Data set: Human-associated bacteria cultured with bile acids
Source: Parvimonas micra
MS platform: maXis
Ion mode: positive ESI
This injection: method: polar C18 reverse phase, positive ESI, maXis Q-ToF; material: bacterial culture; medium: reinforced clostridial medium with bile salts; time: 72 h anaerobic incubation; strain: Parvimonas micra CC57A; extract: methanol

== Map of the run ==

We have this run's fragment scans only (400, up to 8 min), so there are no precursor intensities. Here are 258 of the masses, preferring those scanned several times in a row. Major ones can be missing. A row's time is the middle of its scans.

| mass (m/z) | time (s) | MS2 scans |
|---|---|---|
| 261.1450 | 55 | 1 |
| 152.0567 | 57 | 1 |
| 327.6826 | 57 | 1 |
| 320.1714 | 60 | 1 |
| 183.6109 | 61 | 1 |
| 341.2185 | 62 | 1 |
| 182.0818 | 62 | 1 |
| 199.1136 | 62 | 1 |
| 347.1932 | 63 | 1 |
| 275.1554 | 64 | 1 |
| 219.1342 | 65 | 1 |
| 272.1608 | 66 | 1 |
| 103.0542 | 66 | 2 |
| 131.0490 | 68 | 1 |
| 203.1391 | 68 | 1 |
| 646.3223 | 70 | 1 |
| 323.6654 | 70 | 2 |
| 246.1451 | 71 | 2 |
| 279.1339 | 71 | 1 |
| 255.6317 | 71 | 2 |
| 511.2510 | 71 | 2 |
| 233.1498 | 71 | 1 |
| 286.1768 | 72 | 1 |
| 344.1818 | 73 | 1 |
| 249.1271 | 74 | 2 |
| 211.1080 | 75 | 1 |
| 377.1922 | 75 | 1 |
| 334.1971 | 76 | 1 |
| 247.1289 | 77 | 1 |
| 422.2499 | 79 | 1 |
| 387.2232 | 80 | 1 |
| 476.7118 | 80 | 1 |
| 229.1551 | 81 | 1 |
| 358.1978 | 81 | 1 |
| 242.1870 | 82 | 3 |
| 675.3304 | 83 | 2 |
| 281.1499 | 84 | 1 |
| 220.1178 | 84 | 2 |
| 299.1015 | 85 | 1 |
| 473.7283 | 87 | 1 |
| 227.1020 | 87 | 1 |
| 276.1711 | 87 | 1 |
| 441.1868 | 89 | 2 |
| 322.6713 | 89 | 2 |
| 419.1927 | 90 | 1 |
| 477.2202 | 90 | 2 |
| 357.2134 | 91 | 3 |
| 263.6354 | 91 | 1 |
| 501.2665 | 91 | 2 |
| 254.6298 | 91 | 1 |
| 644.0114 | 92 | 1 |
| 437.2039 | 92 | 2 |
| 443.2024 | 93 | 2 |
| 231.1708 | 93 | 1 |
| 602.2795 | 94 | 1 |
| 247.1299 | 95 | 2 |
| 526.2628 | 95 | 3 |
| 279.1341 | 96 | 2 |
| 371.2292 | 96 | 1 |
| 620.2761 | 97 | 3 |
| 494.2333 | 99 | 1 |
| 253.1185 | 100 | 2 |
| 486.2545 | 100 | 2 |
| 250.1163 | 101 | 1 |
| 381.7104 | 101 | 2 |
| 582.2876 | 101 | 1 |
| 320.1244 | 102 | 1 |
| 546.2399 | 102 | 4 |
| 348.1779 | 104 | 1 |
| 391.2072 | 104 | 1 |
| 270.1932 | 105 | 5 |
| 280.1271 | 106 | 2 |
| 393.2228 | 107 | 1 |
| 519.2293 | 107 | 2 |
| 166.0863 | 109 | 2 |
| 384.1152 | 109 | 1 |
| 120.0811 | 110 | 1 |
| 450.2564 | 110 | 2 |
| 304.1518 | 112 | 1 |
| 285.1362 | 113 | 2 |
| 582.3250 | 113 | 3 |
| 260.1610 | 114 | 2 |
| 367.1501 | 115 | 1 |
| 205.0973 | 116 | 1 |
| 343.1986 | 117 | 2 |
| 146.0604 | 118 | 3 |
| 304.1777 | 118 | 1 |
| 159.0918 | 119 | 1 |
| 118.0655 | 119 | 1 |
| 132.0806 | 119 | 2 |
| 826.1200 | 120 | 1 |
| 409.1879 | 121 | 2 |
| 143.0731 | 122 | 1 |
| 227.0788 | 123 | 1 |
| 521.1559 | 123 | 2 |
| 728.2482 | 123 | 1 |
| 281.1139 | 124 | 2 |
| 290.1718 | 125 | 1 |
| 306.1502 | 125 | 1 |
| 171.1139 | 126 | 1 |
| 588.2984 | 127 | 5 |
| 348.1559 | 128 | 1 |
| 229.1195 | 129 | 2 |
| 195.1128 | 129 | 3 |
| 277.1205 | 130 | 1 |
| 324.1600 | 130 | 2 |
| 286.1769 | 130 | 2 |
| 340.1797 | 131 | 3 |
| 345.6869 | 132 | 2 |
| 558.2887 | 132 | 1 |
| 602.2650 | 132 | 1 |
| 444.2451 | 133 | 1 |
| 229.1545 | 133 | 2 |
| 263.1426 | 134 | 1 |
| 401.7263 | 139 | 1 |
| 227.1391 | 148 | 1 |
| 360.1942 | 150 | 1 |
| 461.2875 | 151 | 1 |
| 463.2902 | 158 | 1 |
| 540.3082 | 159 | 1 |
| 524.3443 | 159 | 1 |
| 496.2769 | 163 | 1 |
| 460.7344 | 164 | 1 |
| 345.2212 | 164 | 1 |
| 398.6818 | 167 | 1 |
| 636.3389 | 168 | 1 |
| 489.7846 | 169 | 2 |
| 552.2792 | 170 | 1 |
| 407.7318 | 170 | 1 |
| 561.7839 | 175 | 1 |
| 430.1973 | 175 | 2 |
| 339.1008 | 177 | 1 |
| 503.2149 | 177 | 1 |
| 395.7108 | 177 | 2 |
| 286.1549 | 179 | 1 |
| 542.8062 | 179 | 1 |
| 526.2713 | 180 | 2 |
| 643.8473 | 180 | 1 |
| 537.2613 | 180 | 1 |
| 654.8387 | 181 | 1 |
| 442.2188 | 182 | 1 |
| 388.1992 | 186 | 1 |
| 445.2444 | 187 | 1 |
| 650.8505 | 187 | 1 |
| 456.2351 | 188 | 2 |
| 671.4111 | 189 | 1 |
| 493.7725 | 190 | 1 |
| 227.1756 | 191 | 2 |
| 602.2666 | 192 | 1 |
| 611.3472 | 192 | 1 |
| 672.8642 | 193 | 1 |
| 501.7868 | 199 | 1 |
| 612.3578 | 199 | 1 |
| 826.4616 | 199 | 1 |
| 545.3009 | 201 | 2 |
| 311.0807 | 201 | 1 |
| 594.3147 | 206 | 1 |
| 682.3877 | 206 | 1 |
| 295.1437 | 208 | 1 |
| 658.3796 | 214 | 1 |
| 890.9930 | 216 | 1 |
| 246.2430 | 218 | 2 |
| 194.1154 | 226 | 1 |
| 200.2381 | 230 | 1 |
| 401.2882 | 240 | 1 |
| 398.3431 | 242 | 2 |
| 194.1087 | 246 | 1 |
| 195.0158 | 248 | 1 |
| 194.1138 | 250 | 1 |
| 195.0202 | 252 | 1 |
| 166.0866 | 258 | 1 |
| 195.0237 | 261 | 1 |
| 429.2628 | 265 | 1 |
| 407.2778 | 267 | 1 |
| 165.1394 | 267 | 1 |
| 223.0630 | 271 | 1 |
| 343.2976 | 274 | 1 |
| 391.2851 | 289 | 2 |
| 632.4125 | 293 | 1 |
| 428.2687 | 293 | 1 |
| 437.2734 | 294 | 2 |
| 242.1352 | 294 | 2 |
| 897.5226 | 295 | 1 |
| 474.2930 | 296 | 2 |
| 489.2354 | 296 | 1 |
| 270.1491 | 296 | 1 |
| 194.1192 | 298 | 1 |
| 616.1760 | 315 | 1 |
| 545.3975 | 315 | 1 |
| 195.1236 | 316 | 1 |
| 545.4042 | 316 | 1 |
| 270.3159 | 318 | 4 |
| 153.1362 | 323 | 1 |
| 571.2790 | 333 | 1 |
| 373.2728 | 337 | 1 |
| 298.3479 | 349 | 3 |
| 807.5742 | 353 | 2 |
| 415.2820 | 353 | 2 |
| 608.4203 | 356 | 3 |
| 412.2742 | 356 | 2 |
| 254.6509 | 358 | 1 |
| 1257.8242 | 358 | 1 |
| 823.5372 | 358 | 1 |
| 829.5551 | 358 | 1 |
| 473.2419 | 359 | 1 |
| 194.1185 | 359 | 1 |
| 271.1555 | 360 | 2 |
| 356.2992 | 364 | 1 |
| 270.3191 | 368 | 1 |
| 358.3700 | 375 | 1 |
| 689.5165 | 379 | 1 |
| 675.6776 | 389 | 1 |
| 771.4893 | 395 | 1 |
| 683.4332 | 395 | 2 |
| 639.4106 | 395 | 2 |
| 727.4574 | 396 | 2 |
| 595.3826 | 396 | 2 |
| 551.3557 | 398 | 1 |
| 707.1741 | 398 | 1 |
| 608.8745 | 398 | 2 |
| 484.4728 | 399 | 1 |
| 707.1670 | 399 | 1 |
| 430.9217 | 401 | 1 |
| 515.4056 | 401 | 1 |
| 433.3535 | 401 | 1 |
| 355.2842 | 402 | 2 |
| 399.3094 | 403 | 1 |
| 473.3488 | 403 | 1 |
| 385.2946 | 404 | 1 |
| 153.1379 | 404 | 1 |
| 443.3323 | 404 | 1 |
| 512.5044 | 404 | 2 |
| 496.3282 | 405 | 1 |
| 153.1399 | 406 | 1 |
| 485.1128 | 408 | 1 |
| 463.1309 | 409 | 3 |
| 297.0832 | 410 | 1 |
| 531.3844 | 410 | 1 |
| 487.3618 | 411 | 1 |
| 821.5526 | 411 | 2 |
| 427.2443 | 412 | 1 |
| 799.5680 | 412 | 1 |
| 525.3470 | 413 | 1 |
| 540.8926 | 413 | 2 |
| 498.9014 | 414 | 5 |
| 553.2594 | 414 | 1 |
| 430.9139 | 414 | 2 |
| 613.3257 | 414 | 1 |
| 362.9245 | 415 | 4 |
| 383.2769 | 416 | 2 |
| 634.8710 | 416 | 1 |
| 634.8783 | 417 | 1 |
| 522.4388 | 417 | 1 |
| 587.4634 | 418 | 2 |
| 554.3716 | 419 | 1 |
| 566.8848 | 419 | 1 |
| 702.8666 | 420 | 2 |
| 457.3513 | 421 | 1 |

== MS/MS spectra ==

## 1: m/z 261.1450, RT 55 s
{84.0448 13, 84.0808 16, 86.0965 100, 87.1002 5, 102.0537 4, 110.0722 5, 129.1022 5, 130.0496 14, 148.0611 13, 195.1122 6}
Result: Tentative: Leu-Glu (C11H20N2O5, [M+H]+), C(=O)(O)C(CCC(=O)O)NC(=O)C(N)CC(C)C, or a close isomer. (Organic acids and derivatives / Carboxylic acids and derivatives).
Peak formulas, by exact mass: 148.0611 = C5H10NO4+ | 130.0496 = C5H8NO3+ | 129.1022 = C6H13N2O+ | 86.0965 = C5H12N+ | 84.0808 = C5H10N+ | 84.0448 = C4H6NO+

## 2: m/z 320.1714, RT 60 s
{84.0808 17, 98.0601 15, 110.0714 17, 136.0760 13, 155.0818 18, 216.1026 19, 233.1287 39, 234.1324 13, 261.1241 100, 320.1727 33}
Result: [M+H]+ of C15H21N5O3; a weak lead is N=C(N)NCCCC1NC(=O)C(Cc2ccc(O)cc2)NC1=O or something close to it. Estimated probability 0.62.
Peak formulas, by exact mass: 320.1727 = C15H22N5O3+ precursor | 261.1241 = C14H17N2O3+ | 233.1287 = C13H17N2O2+ | 216.1026 = C13H14NO2+ | 155.0818 = C7H11N2O2+ | 136.0760 = C8H10NO+ | 110.0714 = C5H8N3+ | 98.0601 = C5H8NO+ | 84.0808 = C5H10N+

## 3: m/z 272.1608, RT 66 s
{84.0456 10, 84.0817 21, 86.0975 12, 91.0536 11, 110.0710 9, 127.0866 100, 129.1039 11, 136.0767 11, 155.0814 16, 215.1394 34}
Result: [M+H]+ of C12H21N3O4; a weak lead is Gly-Pro-Val, CC(C)C(NC(=O)C1CCCN1C(=O)CN)C(=O)O or something close to it. Estimated probability 0.64.
Peak formulas, by exact mass: 215.1394 = C10H19N2O3+ | 155.0814 = C7H11N2O2+ | 136.0767 = C8H10NO+ | 127.0866 = C6H11N2O+ | 110.0710 = C5H8N3+ | 91.0536 = C7H7+ | 84.0817 = C5H10N+

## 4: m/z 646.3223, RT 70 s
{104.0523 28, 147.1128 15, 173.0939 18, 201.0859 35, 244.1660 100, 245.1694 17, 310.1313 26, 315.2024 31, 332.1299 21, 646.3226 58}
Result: [M+H]+ of C27H47N7O9S; a weak lead is CSCCC(NC(=O)C(C)NC(=O)C(N)CCC(=O)O)C(=O)NC(C)C(=O)N1CCCC1C(=O)NC(CCCCN)C(=O)O or something close to it. Estimated probability 0.68. Likely class: Polypeptides.
Peak formulas, by exact mass: 646.3226 = C27H48N7O9S+ precursor | 315.2024 = C14H27N4O4+ | 244.1660 = C11H22N3O3+ | 173.0939 = C10H11N3+• | 147.1128 = C6H15N2O2+ | 104.0523 = C4H10NS+

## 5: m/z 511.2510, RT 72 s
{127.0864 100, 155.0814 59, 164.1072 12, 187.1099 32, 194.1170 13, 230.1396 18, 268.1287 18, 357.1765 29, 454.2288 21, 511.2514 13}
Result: [M+H]+ of C22H34N6O8; a weak lead is CC(NC(=O)C1CCCN1C(=O)CNC(=O)C1CC(O)CN1C(=O)C1CCCN1C(=O)CN)C(=O)O or something close to it. Estimated probability 0.69. Likely class: Polypeptides.
Peak formulas, by exact mass: 511.2514 = C22H35N6O8+ precursor | 454.2288 = C20H32N5O7+ | 357.1765 = C15H25N4O6+ | 268.1287 = C12H18N3O4+ | 194.1170 = C11H16NO2+ | 187.1099 = C11H13N3+• | 164.1072 = C10H14NO+ | 155.0814 = C7H11N2O2+ | 127.0864 = C6H11N2O+

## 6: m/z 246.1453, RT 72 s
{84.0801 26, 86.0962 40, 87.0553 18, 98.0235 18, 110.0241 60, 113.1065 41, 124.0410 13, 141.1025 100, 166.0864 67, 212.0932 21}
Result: [M+H]+ of C10H19N3O4; a weak lead is Asn-Leu, CC(C)CC(NC(=O)C(N)CC(N)=O)C(=O)O or something close to it. Estimated probability 0.62. Likely class: Carboxylic acids and derivatives.
Peak formulas, by exact mass: 166.0864 = C9H12NO2+ | 141.1025 = C7H13N2O+ | 113.1065 = C6H13N2+ | 110.0241 = C5H4NO2+ | 98.0235 = C4H4NO2+ | 87.0553 = C3H7N2O+ | 86.0962 = C5H12N+ | 84.0801 = C5H10N+

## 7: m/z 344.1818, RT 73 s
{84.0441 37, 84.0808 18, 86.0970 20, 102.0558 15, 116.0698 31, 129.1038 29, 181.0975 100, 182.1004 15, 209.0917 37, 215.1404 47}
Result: [M+H]+ of C15H25N3O6; a weak lead is Glu-Pro-Val, CC(C)C(NC(=O)C1CCCN1C(=O)C(N)CCC(=O)O)C(=O)O or something close to it. Estimated probability 0.53.
Peak formulas, by exact mass: 215.1404 = C13H17N3+• | 209.0917 = C10H13N2O3+ | 181.0975 = C9H13N2O2+ | 116.0698 = C5H10NO2+ | 102.0558 = C4H8NO2+ | 86.0970 = C5H12N+ | 84.0808 = C5H10N+ | 84.0441 = C4H6NO+

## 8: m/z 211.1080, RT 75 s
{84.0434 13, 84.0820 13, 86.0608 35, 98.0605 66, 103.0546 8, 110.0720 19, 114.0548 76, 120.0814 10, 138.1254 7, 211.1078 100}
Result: [M+H]+ of C10H14N2O3; a weak lead is Cyclic-Pro-hyp, O=C1C2CC(O)CN2C(=O)C2CCCN12 or something close to it. Estimated probability 0.60. Likely class: Carboxylic acids and derivatives.
Peak formulas, by exact mass: 211.1078 = C10H15N2O3+ precursor | 120.0814 = C8H10N+ | 114.0548 = C5H8NO2+ | 103.0546 = C8H7+ | 98.0605 = C5H8NO+ | 86.0608 = C4H8NO+ | 84.0434 = C4H6NO+

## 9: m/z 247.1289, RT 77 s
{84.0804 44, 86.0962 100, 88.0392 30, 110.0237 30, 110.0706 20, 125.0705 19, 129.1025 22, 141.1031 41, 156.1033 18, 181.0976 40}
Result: [M+H]+ of C10H18N2O5; a weak lead is aspartylleucine, CC(C)CC(NC(=O)C(N)CC(=O)O)C(=O)O or something close to it. Estimated probability 0.57. Likely class: Carboxylic acids and derivatives.
Peak formulas, by exact mass: 181.0976 = C9H13N2O2+ | 141.1031 = C7H13N2O+ | 129.1025 = C6H13N2O+ | 125.0705 = C6H9N2O+ | 110.0237 = C5H4NO2+ | 88.0392 = C3H6NO2+ | 86.0962 = C5H12N+ | 84.0804 = C5H10N+

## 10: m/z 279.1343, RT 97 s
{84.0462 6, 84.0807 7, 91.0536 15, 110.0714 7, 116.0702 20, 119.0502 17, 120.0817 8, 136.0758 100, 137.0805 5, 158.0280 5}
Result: [M+H]+ of C14H18N2O4: tyrosyl-proline, NC(Cc1ccc(O)cc1)C(=O)N1CCCC1C(=O)O, or an isomer much like it. Estimated probability 0.93. Likely class: Carboxylic acids and derivatives.
Peak formulas, by exact mass: 136.0758 = C8H10NO+ | 120.0817 = C8H10N+ | 116.0702 = C5H10NO2+ | 91.0536 = C7H7+ | 84.0807 = C5H10N+

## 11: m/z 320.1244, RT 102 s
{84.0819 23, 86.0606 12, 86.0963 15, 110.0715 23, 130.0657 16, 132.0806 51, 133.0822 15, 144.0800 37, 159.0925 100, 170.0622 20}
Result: [M+H]+ of C15H17N3O5; probably Tryptophyl-Aspartate, NC(Cc1c[nH]c2ccccc12)C(=O)NC(CC(=O)O)C(=O)O or a near isomer. Estimated probability 0.72. Likely class: Carboxylic acids and derivatives.
Peak formulas, by exact mass: 159.0925 = C10H11N2+ | 144.0800 = C10H10N+ | 132.0806 = C9H10N+ | 130.0657 = C9H8N+ | 110.0715 = C5H8N3+ | 86.0963 = C5H12N+ | 86.0606 = C4H8NO+

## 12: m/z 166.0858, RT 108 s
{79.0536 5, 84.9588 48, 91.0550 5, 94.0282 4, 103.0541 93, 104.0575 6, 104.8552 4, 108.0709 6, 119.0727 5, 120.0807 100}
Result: [M+H]+ of C9H11NO2, probably Phenylalanine, NC(Cc1ccccc1)C(=O)O. Estimated probability 0.88. Likely class: Carboxylic acids and derivatives.
Ranked candidates for C9H11NO2 [M+H]+: Phenylalanine, NC(Cc1ccccc1)C(=O)O (0.88) | not listed (0.12)
Peak formulas, by exact mass: 120.0807 = C8H10N+ phenylalanine immonium | 103.0541 = C8H7+ | 94.0282 = C5H4NO+ | 91.0550 = C7H7+ benzyl/tropylium | 79.0536 = C6H7+ (piece *c1ccccc1)

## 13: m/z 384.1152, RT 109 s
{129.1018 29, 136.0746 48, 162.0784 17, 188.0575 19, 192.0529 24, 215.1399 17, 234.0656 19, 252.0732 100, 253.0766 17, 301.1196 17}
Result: [M+H]+ of C14H17N5O8, probably S-N6-succinyladenosine, O=C(O)CC(Nc1ncnc2c1ncn2C1OC(CO)C(O)C1O)C(=O)O. Estimated probability 0.79.
Ranked candidates for C14H17N5O8 [M+H]+: S-N6-succinyladenosine, O=C(O)CC(Nc1ncnc2c1ncn2C1OC(CO)C(O)C1O)C(=O)O (0.79) | not listed (0.21)
Peak formulas, by exact mass: 252.0732 = C9H10N5O4+ (piece *n1cnc2c(NC(CC(=O)O)C(=O)O)ncnc21) | 192.0529 = C9H8N2O3+• | 188.0575 = C8H6N5O+ | 162.0784 = C9H10N2O+• | 136.0746 = C6H8N4+• | 129.1018 = C6H13N2O+

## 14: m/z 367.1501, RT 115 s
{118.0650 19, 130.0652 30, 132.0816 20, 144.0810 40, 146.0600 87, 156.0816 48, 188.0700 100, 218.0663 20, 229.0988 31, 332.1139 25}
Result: [M+H]+, C17H22N2O7, NC(Cc1cn(C2OC(CO)C(O)C(O)C2O)c2ccccc12)C(=O)O, 1-beta-D-Glucopyranosyl-L-tryptophan [level 2]. Class: Nucleoside and nucleotide analogues.
Peak formulas, by exact mass: 332.1139 = C17H18NO6+ | 218.0663 = C8H12NO6+ | 188.0700 = C11H10NO2+ | 156.0816 = C11H10N+ | 146.0600 = C9H8NO+ | 144.0810 = C10H10N+ | 132.0816 = C9H10N+ | 130.0652 = C9H8N+ indolylmethyl (quinolinium) | 118.0650 = C8H8N+

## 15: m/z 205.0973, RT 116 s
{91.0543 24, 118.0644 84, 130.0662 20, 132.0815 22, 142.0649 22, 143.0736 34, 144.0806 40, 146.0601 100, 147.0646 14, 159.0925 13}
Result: [M+H]+, C11H12N2O2, NC(Cc1c[nH]c2ccccc12)C(=O)O, Tryptophan [level 2].
Peak formulas, by exact mass: 159.0925 = C10H11N2+ tryptophan immonium | 146.0601 = C9H8NO+ | 144.0806 = C10H10N+ | 143.0736 = C10H9N+• | 142.0649 = C10H8N+ | 132.0815 = C9H10N+ (piece *Cc1c[nH]c2ccccc12) | 118.0644 = C8H8N+ (piece *c1c[nH]c2ccccc12) | 91.0543 = C7H7+

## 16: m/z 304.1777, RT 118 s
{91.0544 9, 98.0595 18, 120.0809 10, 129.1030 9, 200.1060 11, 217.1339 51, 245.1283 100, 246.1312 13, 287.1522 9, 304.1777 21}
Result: [M+H]+ of C15H21N5O2; probably N=C(N)NCCCC1NC(=O)C(Cc2ccccc2)NC1=O or a near isomer. Estimated probability 0.73. Likely class: Carboxylic acids and derivatives.
Peak formulas, by exact mass: 304.1777 = C15H22N5O2+ precursor | 245.1283 = C14H17N2O2+ | 217.1339 = C13H17N2O+ | 200.1060 = C13H14NO+ | 129.1030 = C6H13N2O+ | 120.0809 = C8H10N+ | 98.0595 = C5H8NO+ | 91.0544 = C7H7+

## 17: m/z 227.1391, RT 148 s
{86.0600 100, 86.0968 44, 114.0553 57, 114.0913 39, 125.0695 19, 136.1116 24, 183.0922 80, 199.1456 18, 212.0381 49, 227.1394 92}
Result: [M+H]+ of C11H18N2O3; probably cyclo(L-Leu-L-4-Hyp), CC(C)CC1NC(=O)C2CC(O)CN2C1=O or a near isomer. Estimated probability 0.82. Likely class: Carboxylic acids and derivatives.
Ranked candidates for C11H18N2O3 [M+H]+: cyclo(L-Leu-L-4-Hyp), CC(C)CC1NC(=O)C2CC(O)CN2C1=O (0.25) | CC(C)CC1NC(=O)C2C(O)CCN2C1=O (0.13) | CCC(C)C1NC(=O)C2CC(O)CN2C1=O (0.05) | not listed (0.57)
Peak formulas, by exact mass: 227.1394 = C11H19N2O3+ precursor | 136.1116 = C9H14N+ | 114.0913 = C6H12NO+ | 114.0553 = C5H8NO2+ | 86.0968 = C5H12N+ | 86.0600 = C4H8NO+

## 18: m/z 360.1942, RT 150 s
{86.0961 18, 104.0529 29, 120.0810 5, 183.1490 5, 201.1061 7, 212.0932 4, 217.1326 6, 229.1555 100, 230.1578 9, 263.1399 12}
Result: [M+H]+ of C16H29N3O4S; a weak lead is Met-Pro-Ile, CCC(C)C(NC(=O)C1CCCN1C(=O)C(N)CCSC)C(=O)O or something close to it. Estimated probability 0.50.
Ranked candidates for C16H29N3O4S [M+H]+: Met-Pro-Ile, CCC(C)C(NC(=O)C1CCCN1C(=O)C(N)CCSC)C(=O)O (0.11) | Met-Pro-Leu, CSCCC(N)C(=O)N1CCCC1C(=O)NC(CC(C)C)C(=O)O (0.05) | not listed (0.84)
Peak formulas, by exact mass: 263.1399 = C14H19N2O3+ | 229.1555 = C11H21N2O3+ | 217.1326 = C13H17N2O+ | 201.1061 = C9H17N2OS+ | 183.1490 = C10H19N2O+ | 120.0810 = C8H10N+ | 104.0529 = C4H10NS+ | 86.0961 = C5H12N+

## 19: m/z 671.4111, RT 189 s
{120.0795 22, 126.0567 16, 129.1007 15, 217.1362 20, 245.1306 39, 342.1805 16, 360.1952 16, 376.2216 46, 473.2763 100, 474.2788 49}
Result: [M+H]+ of C35H54N6O7; a weak lead is CC(C)CC(NC(=O)C(Cc1ccccc1)NC(=O)C1CCCN1C(=O)C1CCCN1C(=O)C(NC(=O)C(N)C(C)C)C(C)C)C(=O)O or something close to it. Estimated probability 0.54.
Peak formulas, by exact mass: 473.2763 = C25H37N4O5+ | 360.1952 = C24H26NO2+ | 342.1805 = C19H24N3O3+

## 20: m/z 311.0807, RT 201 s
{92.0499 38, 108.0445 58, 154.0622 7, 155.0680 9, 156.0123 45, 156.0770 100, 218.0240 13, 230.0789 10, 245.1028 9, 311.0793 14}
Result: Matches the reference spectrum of Sulfadimethoxine. Formula C12H14N4O4S, ion [M+H]+, structure COc1cc(NS(=O)(=O)c2ccc(N)cc2)nc(OC)n1. The spectrum does not separate it from Sulfadoxine (COc1ncnc(NS(=O)(=O)c2ccc(N)cc2)c1OC). Class: Benzenoids / Benzene and substituted derivatives.
Peak formulas, by exact mass: 311.0793 = C12H15N4O4S+ precursor | 245.1028 = C12H13N4O2+ | 218.0240 = C6H8N3O4S+ | 156.0770 = C6H10N3O2+ | 156.0123 = C6H6NO2S+ | 108.0445 = C6H6NO+ | 92.0499 = C6H6N+

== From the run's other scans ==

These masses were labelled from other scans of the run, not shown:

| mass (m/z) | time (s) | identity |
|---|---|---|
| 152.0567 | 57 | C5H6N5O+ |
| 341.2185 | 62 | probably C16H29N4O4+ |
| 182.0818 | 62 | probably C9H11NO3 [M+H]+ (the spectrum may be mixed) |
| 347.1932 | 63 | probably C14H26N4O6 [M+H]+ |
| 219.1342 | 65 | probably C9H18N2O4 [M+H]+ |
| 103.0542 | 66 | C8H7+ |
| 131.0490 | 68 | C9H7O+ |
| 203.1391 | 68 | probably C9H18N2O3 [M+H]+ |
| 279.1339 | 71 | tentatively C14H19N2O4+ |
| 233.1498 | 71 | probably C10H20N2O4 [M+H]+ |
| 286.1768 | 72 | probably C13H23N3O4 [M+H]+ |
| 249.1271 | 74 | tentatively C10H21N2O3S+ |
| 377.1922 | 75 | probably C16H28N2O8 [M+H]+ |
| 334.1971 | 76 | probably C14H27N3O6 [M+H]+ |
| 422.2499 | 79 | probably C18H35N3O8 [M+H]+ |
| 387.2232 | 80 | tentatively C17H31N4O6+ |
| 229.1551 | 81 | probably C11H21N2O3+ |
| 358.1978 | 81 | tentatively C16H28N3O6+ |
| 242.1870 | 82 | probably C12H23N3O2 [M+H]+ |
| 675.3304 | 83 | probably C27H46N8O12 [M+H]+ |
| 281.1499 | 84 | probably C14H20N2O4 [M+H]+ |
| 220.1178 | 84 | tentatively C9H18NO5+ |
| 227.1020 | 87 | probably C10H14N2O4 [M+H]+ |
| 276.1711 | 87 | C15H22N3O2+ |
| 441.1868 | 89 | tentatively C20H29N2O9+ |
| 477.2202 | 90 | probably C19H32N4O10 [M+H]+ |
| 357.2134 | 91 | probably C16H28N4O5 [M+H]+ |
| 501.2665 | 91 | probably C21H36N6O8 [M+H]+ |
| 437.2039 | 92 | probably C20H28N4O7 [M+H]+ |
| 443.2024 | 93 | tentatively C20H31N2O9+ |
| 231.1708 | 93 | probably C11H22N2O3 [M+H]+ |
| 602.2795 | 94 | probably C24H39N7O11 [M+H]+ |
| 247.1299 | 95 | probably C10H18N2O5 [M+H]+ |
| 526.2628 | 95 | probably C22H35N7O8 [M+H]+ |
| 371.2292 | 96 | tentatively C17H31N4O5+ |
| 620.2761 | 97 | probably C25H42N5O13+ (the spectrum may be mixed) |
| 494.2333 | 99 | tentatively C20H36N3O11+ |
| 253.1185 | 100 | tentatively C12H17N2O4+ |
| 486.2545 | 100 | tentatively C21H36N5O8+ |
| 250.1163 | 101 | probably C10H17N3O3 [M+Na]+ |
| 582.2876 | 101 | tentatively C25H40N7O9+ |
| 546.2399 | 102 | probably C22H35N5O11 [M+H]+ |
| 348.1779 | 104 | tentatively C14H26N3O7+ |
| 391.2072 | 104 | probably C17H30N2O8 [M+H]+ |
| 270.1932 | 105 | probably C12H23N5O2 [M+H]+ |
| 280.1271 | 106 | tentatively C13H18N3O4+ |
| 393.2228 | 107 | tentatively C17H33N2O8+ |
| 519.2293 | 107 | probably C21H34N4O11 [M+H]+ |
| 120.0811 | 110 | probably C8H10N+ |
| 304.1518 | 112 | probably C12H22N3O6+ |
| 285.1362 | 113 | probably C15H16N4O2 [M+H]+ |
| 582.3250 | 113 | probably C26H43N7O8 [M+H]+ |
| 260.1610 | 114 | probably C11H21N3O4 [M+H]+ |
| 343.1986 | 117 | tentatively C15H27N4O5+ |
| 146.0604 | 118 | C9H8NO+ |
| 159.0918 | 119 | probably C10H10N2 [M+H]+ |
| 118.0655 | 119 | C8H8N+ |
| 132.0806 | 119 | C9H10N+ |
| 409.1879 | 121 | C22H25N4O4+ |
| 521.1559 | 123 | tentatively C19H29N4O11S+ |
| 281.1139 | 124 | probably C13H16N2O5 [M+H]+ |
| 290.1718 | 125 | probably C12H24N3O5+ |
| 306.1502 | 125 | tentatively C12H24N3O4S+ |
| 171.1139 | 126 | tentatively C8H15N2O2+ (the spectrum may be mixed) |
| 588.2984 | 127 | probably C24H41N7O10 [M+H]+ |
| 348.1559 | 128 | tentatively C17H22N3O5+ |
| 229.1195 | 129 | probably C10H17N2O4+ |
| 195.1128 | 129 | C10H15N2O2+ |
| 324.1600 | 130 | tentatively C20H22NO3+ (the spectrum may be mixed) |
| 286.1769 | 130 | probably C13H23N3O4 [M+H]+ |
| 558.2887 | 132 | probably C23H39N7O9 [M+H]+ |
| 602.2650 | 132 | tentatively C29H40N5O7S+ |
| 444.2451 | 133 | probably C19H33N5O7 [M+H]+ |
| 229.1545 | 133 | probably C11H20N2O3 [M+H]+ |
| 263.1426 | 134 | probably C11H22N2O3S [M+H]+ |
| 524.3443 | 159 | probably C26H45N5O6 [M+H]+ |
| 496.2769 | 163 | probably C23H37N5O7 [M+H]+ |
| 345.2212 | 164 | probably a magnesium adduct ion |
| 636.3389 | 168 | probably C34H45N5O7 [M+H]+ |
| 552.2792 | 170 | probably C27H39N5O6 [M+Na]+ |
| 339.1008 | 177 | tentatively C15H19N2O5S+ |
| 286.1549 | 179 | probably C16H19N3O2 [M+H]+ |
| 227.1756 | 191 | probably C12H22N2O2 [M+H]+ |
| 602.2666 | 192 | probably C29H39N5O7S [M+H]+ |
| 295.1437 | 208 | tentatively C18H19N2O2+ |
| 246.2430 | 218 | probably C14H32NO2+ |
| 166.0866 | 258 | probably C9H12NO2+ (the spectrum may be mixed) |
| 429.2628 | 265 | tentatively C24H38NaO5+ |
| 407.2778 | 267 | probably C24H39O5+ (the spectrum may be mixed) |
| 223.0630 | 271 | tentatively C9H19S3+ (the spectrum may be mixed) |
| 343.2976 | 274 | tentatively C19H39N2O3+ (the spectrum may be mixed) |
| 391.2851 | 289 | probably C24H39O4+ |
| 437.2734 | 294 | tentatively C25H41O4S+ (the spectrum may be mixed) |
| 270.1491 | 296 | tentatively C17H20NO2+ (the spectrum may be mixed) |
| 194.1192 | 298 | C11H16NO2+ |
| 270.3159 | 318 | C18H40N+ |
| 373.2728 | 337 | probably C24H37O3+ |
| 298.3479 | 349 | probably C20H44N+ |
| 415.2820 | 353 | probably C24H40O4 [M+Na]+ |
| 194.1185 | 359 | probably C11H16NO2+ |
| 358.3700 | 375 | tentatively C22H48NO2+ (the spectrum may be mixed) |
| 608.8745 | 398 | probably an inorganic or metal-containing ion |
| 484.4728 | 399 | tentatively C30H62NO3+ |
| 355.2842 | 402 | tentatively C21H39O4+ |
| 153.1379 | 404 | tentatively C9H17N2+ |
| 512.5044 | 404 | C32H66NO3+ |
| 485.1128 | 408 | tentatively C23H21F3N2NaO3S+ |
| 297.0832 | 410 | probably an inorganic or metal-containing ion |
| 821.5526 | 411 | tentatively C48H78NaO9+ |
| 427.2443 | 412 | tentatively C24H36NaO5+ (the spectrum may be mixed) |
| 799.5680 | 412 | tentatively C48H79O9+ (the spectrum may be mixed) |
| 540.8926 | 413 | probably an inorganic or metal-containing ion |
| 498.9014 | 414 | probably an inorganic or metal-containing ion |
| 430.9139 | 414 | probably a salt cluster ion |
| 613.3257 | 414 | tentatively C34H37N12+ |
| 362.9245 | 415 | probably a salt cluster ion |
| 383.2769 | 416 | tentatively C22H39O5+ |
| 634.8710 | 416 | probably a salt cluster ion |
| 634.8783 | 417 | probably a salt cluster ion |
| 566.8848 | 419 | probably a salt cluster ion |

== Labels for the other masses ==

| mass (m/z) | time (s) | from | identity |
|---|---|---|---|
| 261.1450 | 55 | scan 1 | tentatively Leu-Glu or an isomer, C11H20N2O5 [M+H]+ |
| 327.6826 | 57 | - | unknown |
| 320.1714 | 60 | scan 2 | tentatively N=C(N)NCCCC1NC(=O)C(Cc2ccc(O)cc2)NC1=O or an isomer, C15H21N5O3 [M+H]+ |
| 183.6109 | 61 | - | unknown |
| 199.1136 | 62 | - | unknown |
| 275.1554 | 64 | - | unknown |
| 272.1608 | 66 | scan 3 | tentatively Gly-Pro-Val or an isomer, C12H21N3O4 [M+H]+ |
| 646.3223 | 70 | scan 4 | tentatively CSCCC(NC(=O)C(C)NC(=O)C(N)CCC(=O)O)C(=O)NC(C)C(=O)N1CCCC1C(=O)NC(CCCCN)C(=O)O or an isomer, C27H47N7O9S [M+H]+ |
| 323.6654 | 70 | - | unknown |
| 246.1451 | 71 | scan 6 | tentatively Asn-Leu or an isomer, C10H19N3O4 [M+H]+ |
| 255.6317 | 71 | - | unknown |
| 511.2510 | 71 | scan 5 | tentatively CC(NC(=O)C1CCCN1C(=O)CNC(=O)C1CC(O)CN1C(=O)C1CCCN1C(=O)CN)C(=O)O or an isomer, C22H34N6O8 [M+H]+ |
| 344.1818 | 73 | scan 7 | tentatively Glu-Pro-Val or an isomer, C15H25N3O6 [M+H]+ |
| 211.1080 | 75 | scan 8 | tentatively Cyclic-Pro-hyp or an isomer, C10H14N2O3 [M+H]+ |
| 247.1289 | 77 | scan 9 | tentatively aspartylleucine or an isomer, C10H18N2O5 [M+H]+ |
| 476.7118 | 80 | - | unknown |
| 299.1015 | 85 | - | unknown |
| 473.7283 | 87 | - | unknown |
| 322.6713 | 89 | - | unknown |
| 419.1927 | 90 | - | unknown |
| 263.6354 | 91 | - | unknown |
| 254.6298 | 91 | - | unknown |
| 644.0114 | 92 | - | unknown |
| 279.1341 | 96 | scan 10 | tyrosyl-proline or an isomer, C14H18N2O4 [M+H]+ |
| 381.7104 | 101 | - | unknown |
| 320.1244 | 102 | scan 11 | likely Tryptophyl-Aspartate or an isomer, C15H17N3O5 [M+H]+ |
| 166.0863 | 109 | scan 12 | likely Phenylalanine, C9H11NO2 [M+H]+ |
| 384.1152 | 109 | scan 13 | likely S-N6-succinyladenosine, C14H17N5O8 [M+H]+ |
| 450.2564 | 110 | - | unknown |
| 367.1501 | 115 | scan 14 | putatively 1-beta-D-Glucopyranosyl-L-tryptophan, C17H22N2O7 [M+H]+ |
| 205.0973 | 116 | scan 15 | putatively Tryptophan, C11H12N2O2 [M+H]+ |
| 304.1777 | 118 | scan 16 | likely N=C(N)NCCCC1NC(=O)C(Cc2ccccc2)NC1=O or an isomer, C15H21N5O2 [M+H]+ |
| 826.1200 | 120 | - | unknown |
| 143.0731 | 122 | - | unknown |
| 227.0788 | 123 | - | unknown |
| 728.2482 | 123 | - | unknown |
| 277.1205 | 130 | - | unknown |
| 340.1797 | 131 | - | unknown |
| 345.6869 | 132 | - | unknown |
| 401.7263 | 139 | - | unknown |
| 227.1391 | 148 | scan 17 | likely cyclo(L-Leu-L-4-Hyp) or an isomer, C11H18N2O3 [M+H]+ |
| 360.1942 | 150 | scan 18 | tentatively Met-Pro-Ile or an isomer, C16H29N3O4S [M+H]+ |
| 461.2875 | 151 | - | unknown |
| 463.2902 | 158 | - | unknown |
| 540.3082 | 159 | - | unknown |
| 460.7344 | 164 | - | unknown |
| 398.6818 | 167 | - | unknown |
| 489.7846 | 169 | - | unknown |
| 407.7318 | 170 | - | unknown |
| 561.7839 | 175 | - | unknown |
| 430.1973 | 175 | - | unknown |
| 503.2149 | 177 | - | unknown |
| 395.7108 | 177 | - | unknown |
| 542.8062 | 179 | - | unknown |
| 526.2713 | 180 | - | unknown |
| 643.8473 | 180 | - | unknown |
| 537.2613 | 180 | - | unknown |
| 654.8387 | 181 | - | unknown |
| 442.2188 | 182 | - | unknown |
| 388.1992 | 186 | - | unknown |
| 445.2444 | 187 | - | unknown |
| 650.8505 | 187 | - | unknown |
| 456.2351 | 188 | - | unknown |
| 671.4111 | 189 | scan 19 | tentatively CC(C)CC(NC(=O)C(Cc1ccccc1)NC(=O)C1CCCN1C(=O)C1CCCN1C(=O)C(NC(=O)C(N)C(C)C)C(C)C)C(=O)O or an isomer, C35H54N6O7 [M+H]+ |
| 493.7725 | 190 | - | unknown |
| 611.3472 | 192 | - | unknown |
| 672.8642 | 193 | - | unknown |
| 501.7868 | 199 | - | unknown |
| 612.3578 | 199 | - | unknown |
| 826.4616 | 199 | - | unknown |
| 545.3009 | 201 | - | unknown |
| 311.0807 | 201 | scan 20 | putatively Sulfadimethoxine or an isomer, C12H14N4O4S [M+H]+, often an added standard |
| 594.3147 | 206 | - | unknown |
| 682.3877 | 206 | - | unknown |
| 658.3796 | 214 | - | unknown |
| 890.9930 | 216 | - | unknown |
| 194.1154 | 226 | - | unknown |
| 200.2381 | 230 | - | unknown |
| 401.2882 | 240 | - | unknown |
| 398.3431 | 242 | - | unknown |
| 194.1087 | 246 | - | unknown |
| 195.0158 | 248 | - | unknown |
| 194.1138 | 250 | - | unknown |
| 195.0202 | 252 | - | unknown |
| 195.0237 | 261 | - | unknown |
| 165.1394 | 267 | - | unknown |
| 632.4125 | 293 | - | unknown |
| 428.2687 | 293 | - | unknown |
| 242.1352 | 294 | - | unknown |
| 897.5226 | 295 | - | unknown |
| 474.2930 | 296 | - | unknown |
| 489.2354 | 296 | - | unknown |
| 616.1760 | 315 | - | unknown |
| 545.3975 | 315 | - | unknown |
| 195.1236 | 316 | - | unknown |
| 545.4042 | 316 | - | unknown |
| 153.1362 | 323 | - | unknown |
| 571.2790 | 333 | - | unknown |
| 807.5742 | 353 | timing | probably [2M+Na]+ of the molecule that gives 415.2820 (C24H40O4) |
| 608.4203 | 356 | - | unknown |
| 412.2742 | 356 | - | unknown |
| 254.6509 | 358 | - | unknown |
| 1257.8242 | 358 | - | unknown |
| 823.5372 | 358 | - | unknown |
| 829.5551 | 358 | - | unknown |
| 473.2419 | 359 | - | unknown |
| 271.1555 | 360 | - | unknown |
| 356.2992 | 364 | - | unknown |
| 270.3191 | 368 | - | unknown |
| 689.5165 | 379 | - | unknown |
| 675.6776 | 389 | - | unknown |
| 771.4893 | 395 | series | likely a PEG-type polymer or detergent, one of a series 44.026 Da apart in neutral mass |
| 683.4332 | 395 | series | likely a PEG-type polymer or detergent, one of a series 44.026 Da apart in neutral mass |
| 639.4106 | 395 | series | likely a PEG-type polymer or detergent, one of a series 44.026 Da apart in neutral mass |
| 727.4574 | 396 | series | likely a PEG-type polymer or detergent, one of a series 44.026 Da apart in neutral mass |
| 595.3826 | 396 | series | likely a PEG-type polymer or detergent, one of a series 44.026 Da apart in neutral mass |
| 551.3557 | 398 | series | likely a PEG-type polymer or detergent, one of a series 44.026 Da apart in neutral mass |
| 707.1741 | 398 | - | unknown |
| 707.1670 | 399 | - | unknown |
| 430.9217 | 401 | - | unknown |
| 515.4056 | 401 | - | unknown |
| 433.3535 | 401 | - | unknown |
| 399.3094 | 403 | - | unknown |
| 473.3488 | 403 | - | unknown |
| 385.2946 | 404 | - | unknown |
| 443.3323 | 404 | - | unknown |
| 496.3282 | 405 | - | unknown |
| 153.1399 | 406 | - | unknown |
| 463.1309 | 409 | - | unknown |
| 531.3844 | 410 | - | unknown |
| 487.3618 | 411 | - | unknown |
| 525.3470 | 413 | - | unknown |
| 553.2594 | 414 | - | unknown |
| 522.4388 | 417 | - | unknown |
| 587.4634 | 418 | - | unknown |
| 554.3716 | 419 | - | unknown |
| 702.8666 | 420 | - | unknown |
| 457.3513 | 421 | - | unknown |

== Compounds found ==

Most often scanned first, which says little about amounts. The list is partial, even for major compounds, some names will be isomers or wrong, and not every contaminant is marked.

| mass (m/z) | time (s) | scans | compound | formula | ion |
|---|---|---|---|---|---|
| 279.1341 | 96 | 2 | tyrosyl-proline or an isomer | C14H18N2O4 | [M+H]+ |
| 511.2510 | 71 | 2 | tentatively CC(NC(=O)C1CCCN1C(=O)CNC(=O)C1CC(O)CN1C(=O)C1CCCN1C(=O)CN)C(=O)O or an isomer | C22H34N6O8 | [M+H]+ |
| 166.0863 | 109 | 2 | likely Phenylalanine | C9H11NO2 | [M+H]+ |
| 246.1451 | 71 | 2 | tentatively Asn-Leu or an isomer | C10H19N3O4 | [M+H]+ |
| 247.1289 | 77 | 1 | tentatively aspartylleucine or an isomer | C10H18N2O5 | [M+H]+ |
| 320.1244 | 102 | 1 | likely Tryptophyl-Aspartate or an isomer | C15H17N3O5 | [M+H]+ |
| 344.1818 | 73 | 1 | tentatively Glu-Pro-Val or an isomer | C15H25N3O6 | [M+H]+ |
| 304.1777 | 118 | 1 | likely N=C(N)NCCCC1NC(=O)C(Cc2ccccc2)NC1=O or an isomer | C15H21N5O2 | [M+H]+ |
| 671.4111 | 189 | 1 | tentatively CC(C)CC(NC(=O)C(Cc1ccccc1)NC(=O)C1CCCN1C(=O)C1CCCN1C(=O)C(NC(=O)C(N)C(C)C)C(C)C)C(=O)O or an isomer | C35H54N6O7 | [M+H]+ |
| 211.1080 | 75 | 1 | tentatively Cyclic-Pro-hyp or an isomer | C10H14N2O3 | [M+H]+ |
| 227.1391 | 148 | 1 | likely cyclo(L-Leu-L-4-Hyp) or an isomer | C11H18N2O3 | [M+H]+ |
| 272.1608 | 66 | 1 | tentatively Gly-Pro-Val or an isomer | C12H21N3O4 | [M+H]+ |
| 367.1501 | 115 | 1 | putatively 1-beta-D-Glucopyranosyl-L-tryptophan | C17H22N2O7 | [M+H]+ |
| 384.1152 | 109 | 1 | likely S-N6-succinyladenosine | C14H17N5O8 | [M+H]+ |
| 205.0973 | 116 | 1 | putatively Tryptophan | C11H12N2O2 | [M+H]+ |
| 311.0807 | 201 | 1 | putatively Sulfadimethoxine or an isomer, often an added standard | C12H14N4O4S | [M+H]+ |
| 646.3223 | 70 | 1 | tentatively CSCCC(NC(=O)C(C)NC(=O)C(N)CCC(=O)O)C(=O)NC(C)C(=O)N1CCCC1C(=O)NC(CCCCN)C(=O)O or an isomer | C27H47N7O9S | [M+H]+ |
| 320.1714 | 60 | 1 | tentatively N=C(N)NCCCC1NC(=O)C(Cc2ccc(O)cc2)NC1=O or an isomer | C15H21N5O3 | [M+H]+ |
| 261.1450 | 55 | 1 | tentatively Leu-Glu or an isomer | C11H20N2O5 | [M+H]+ |
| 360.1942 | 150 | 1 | tentatively Met-Pro-Ile or an isomer | C16H29N3O4S | [M+H]+ |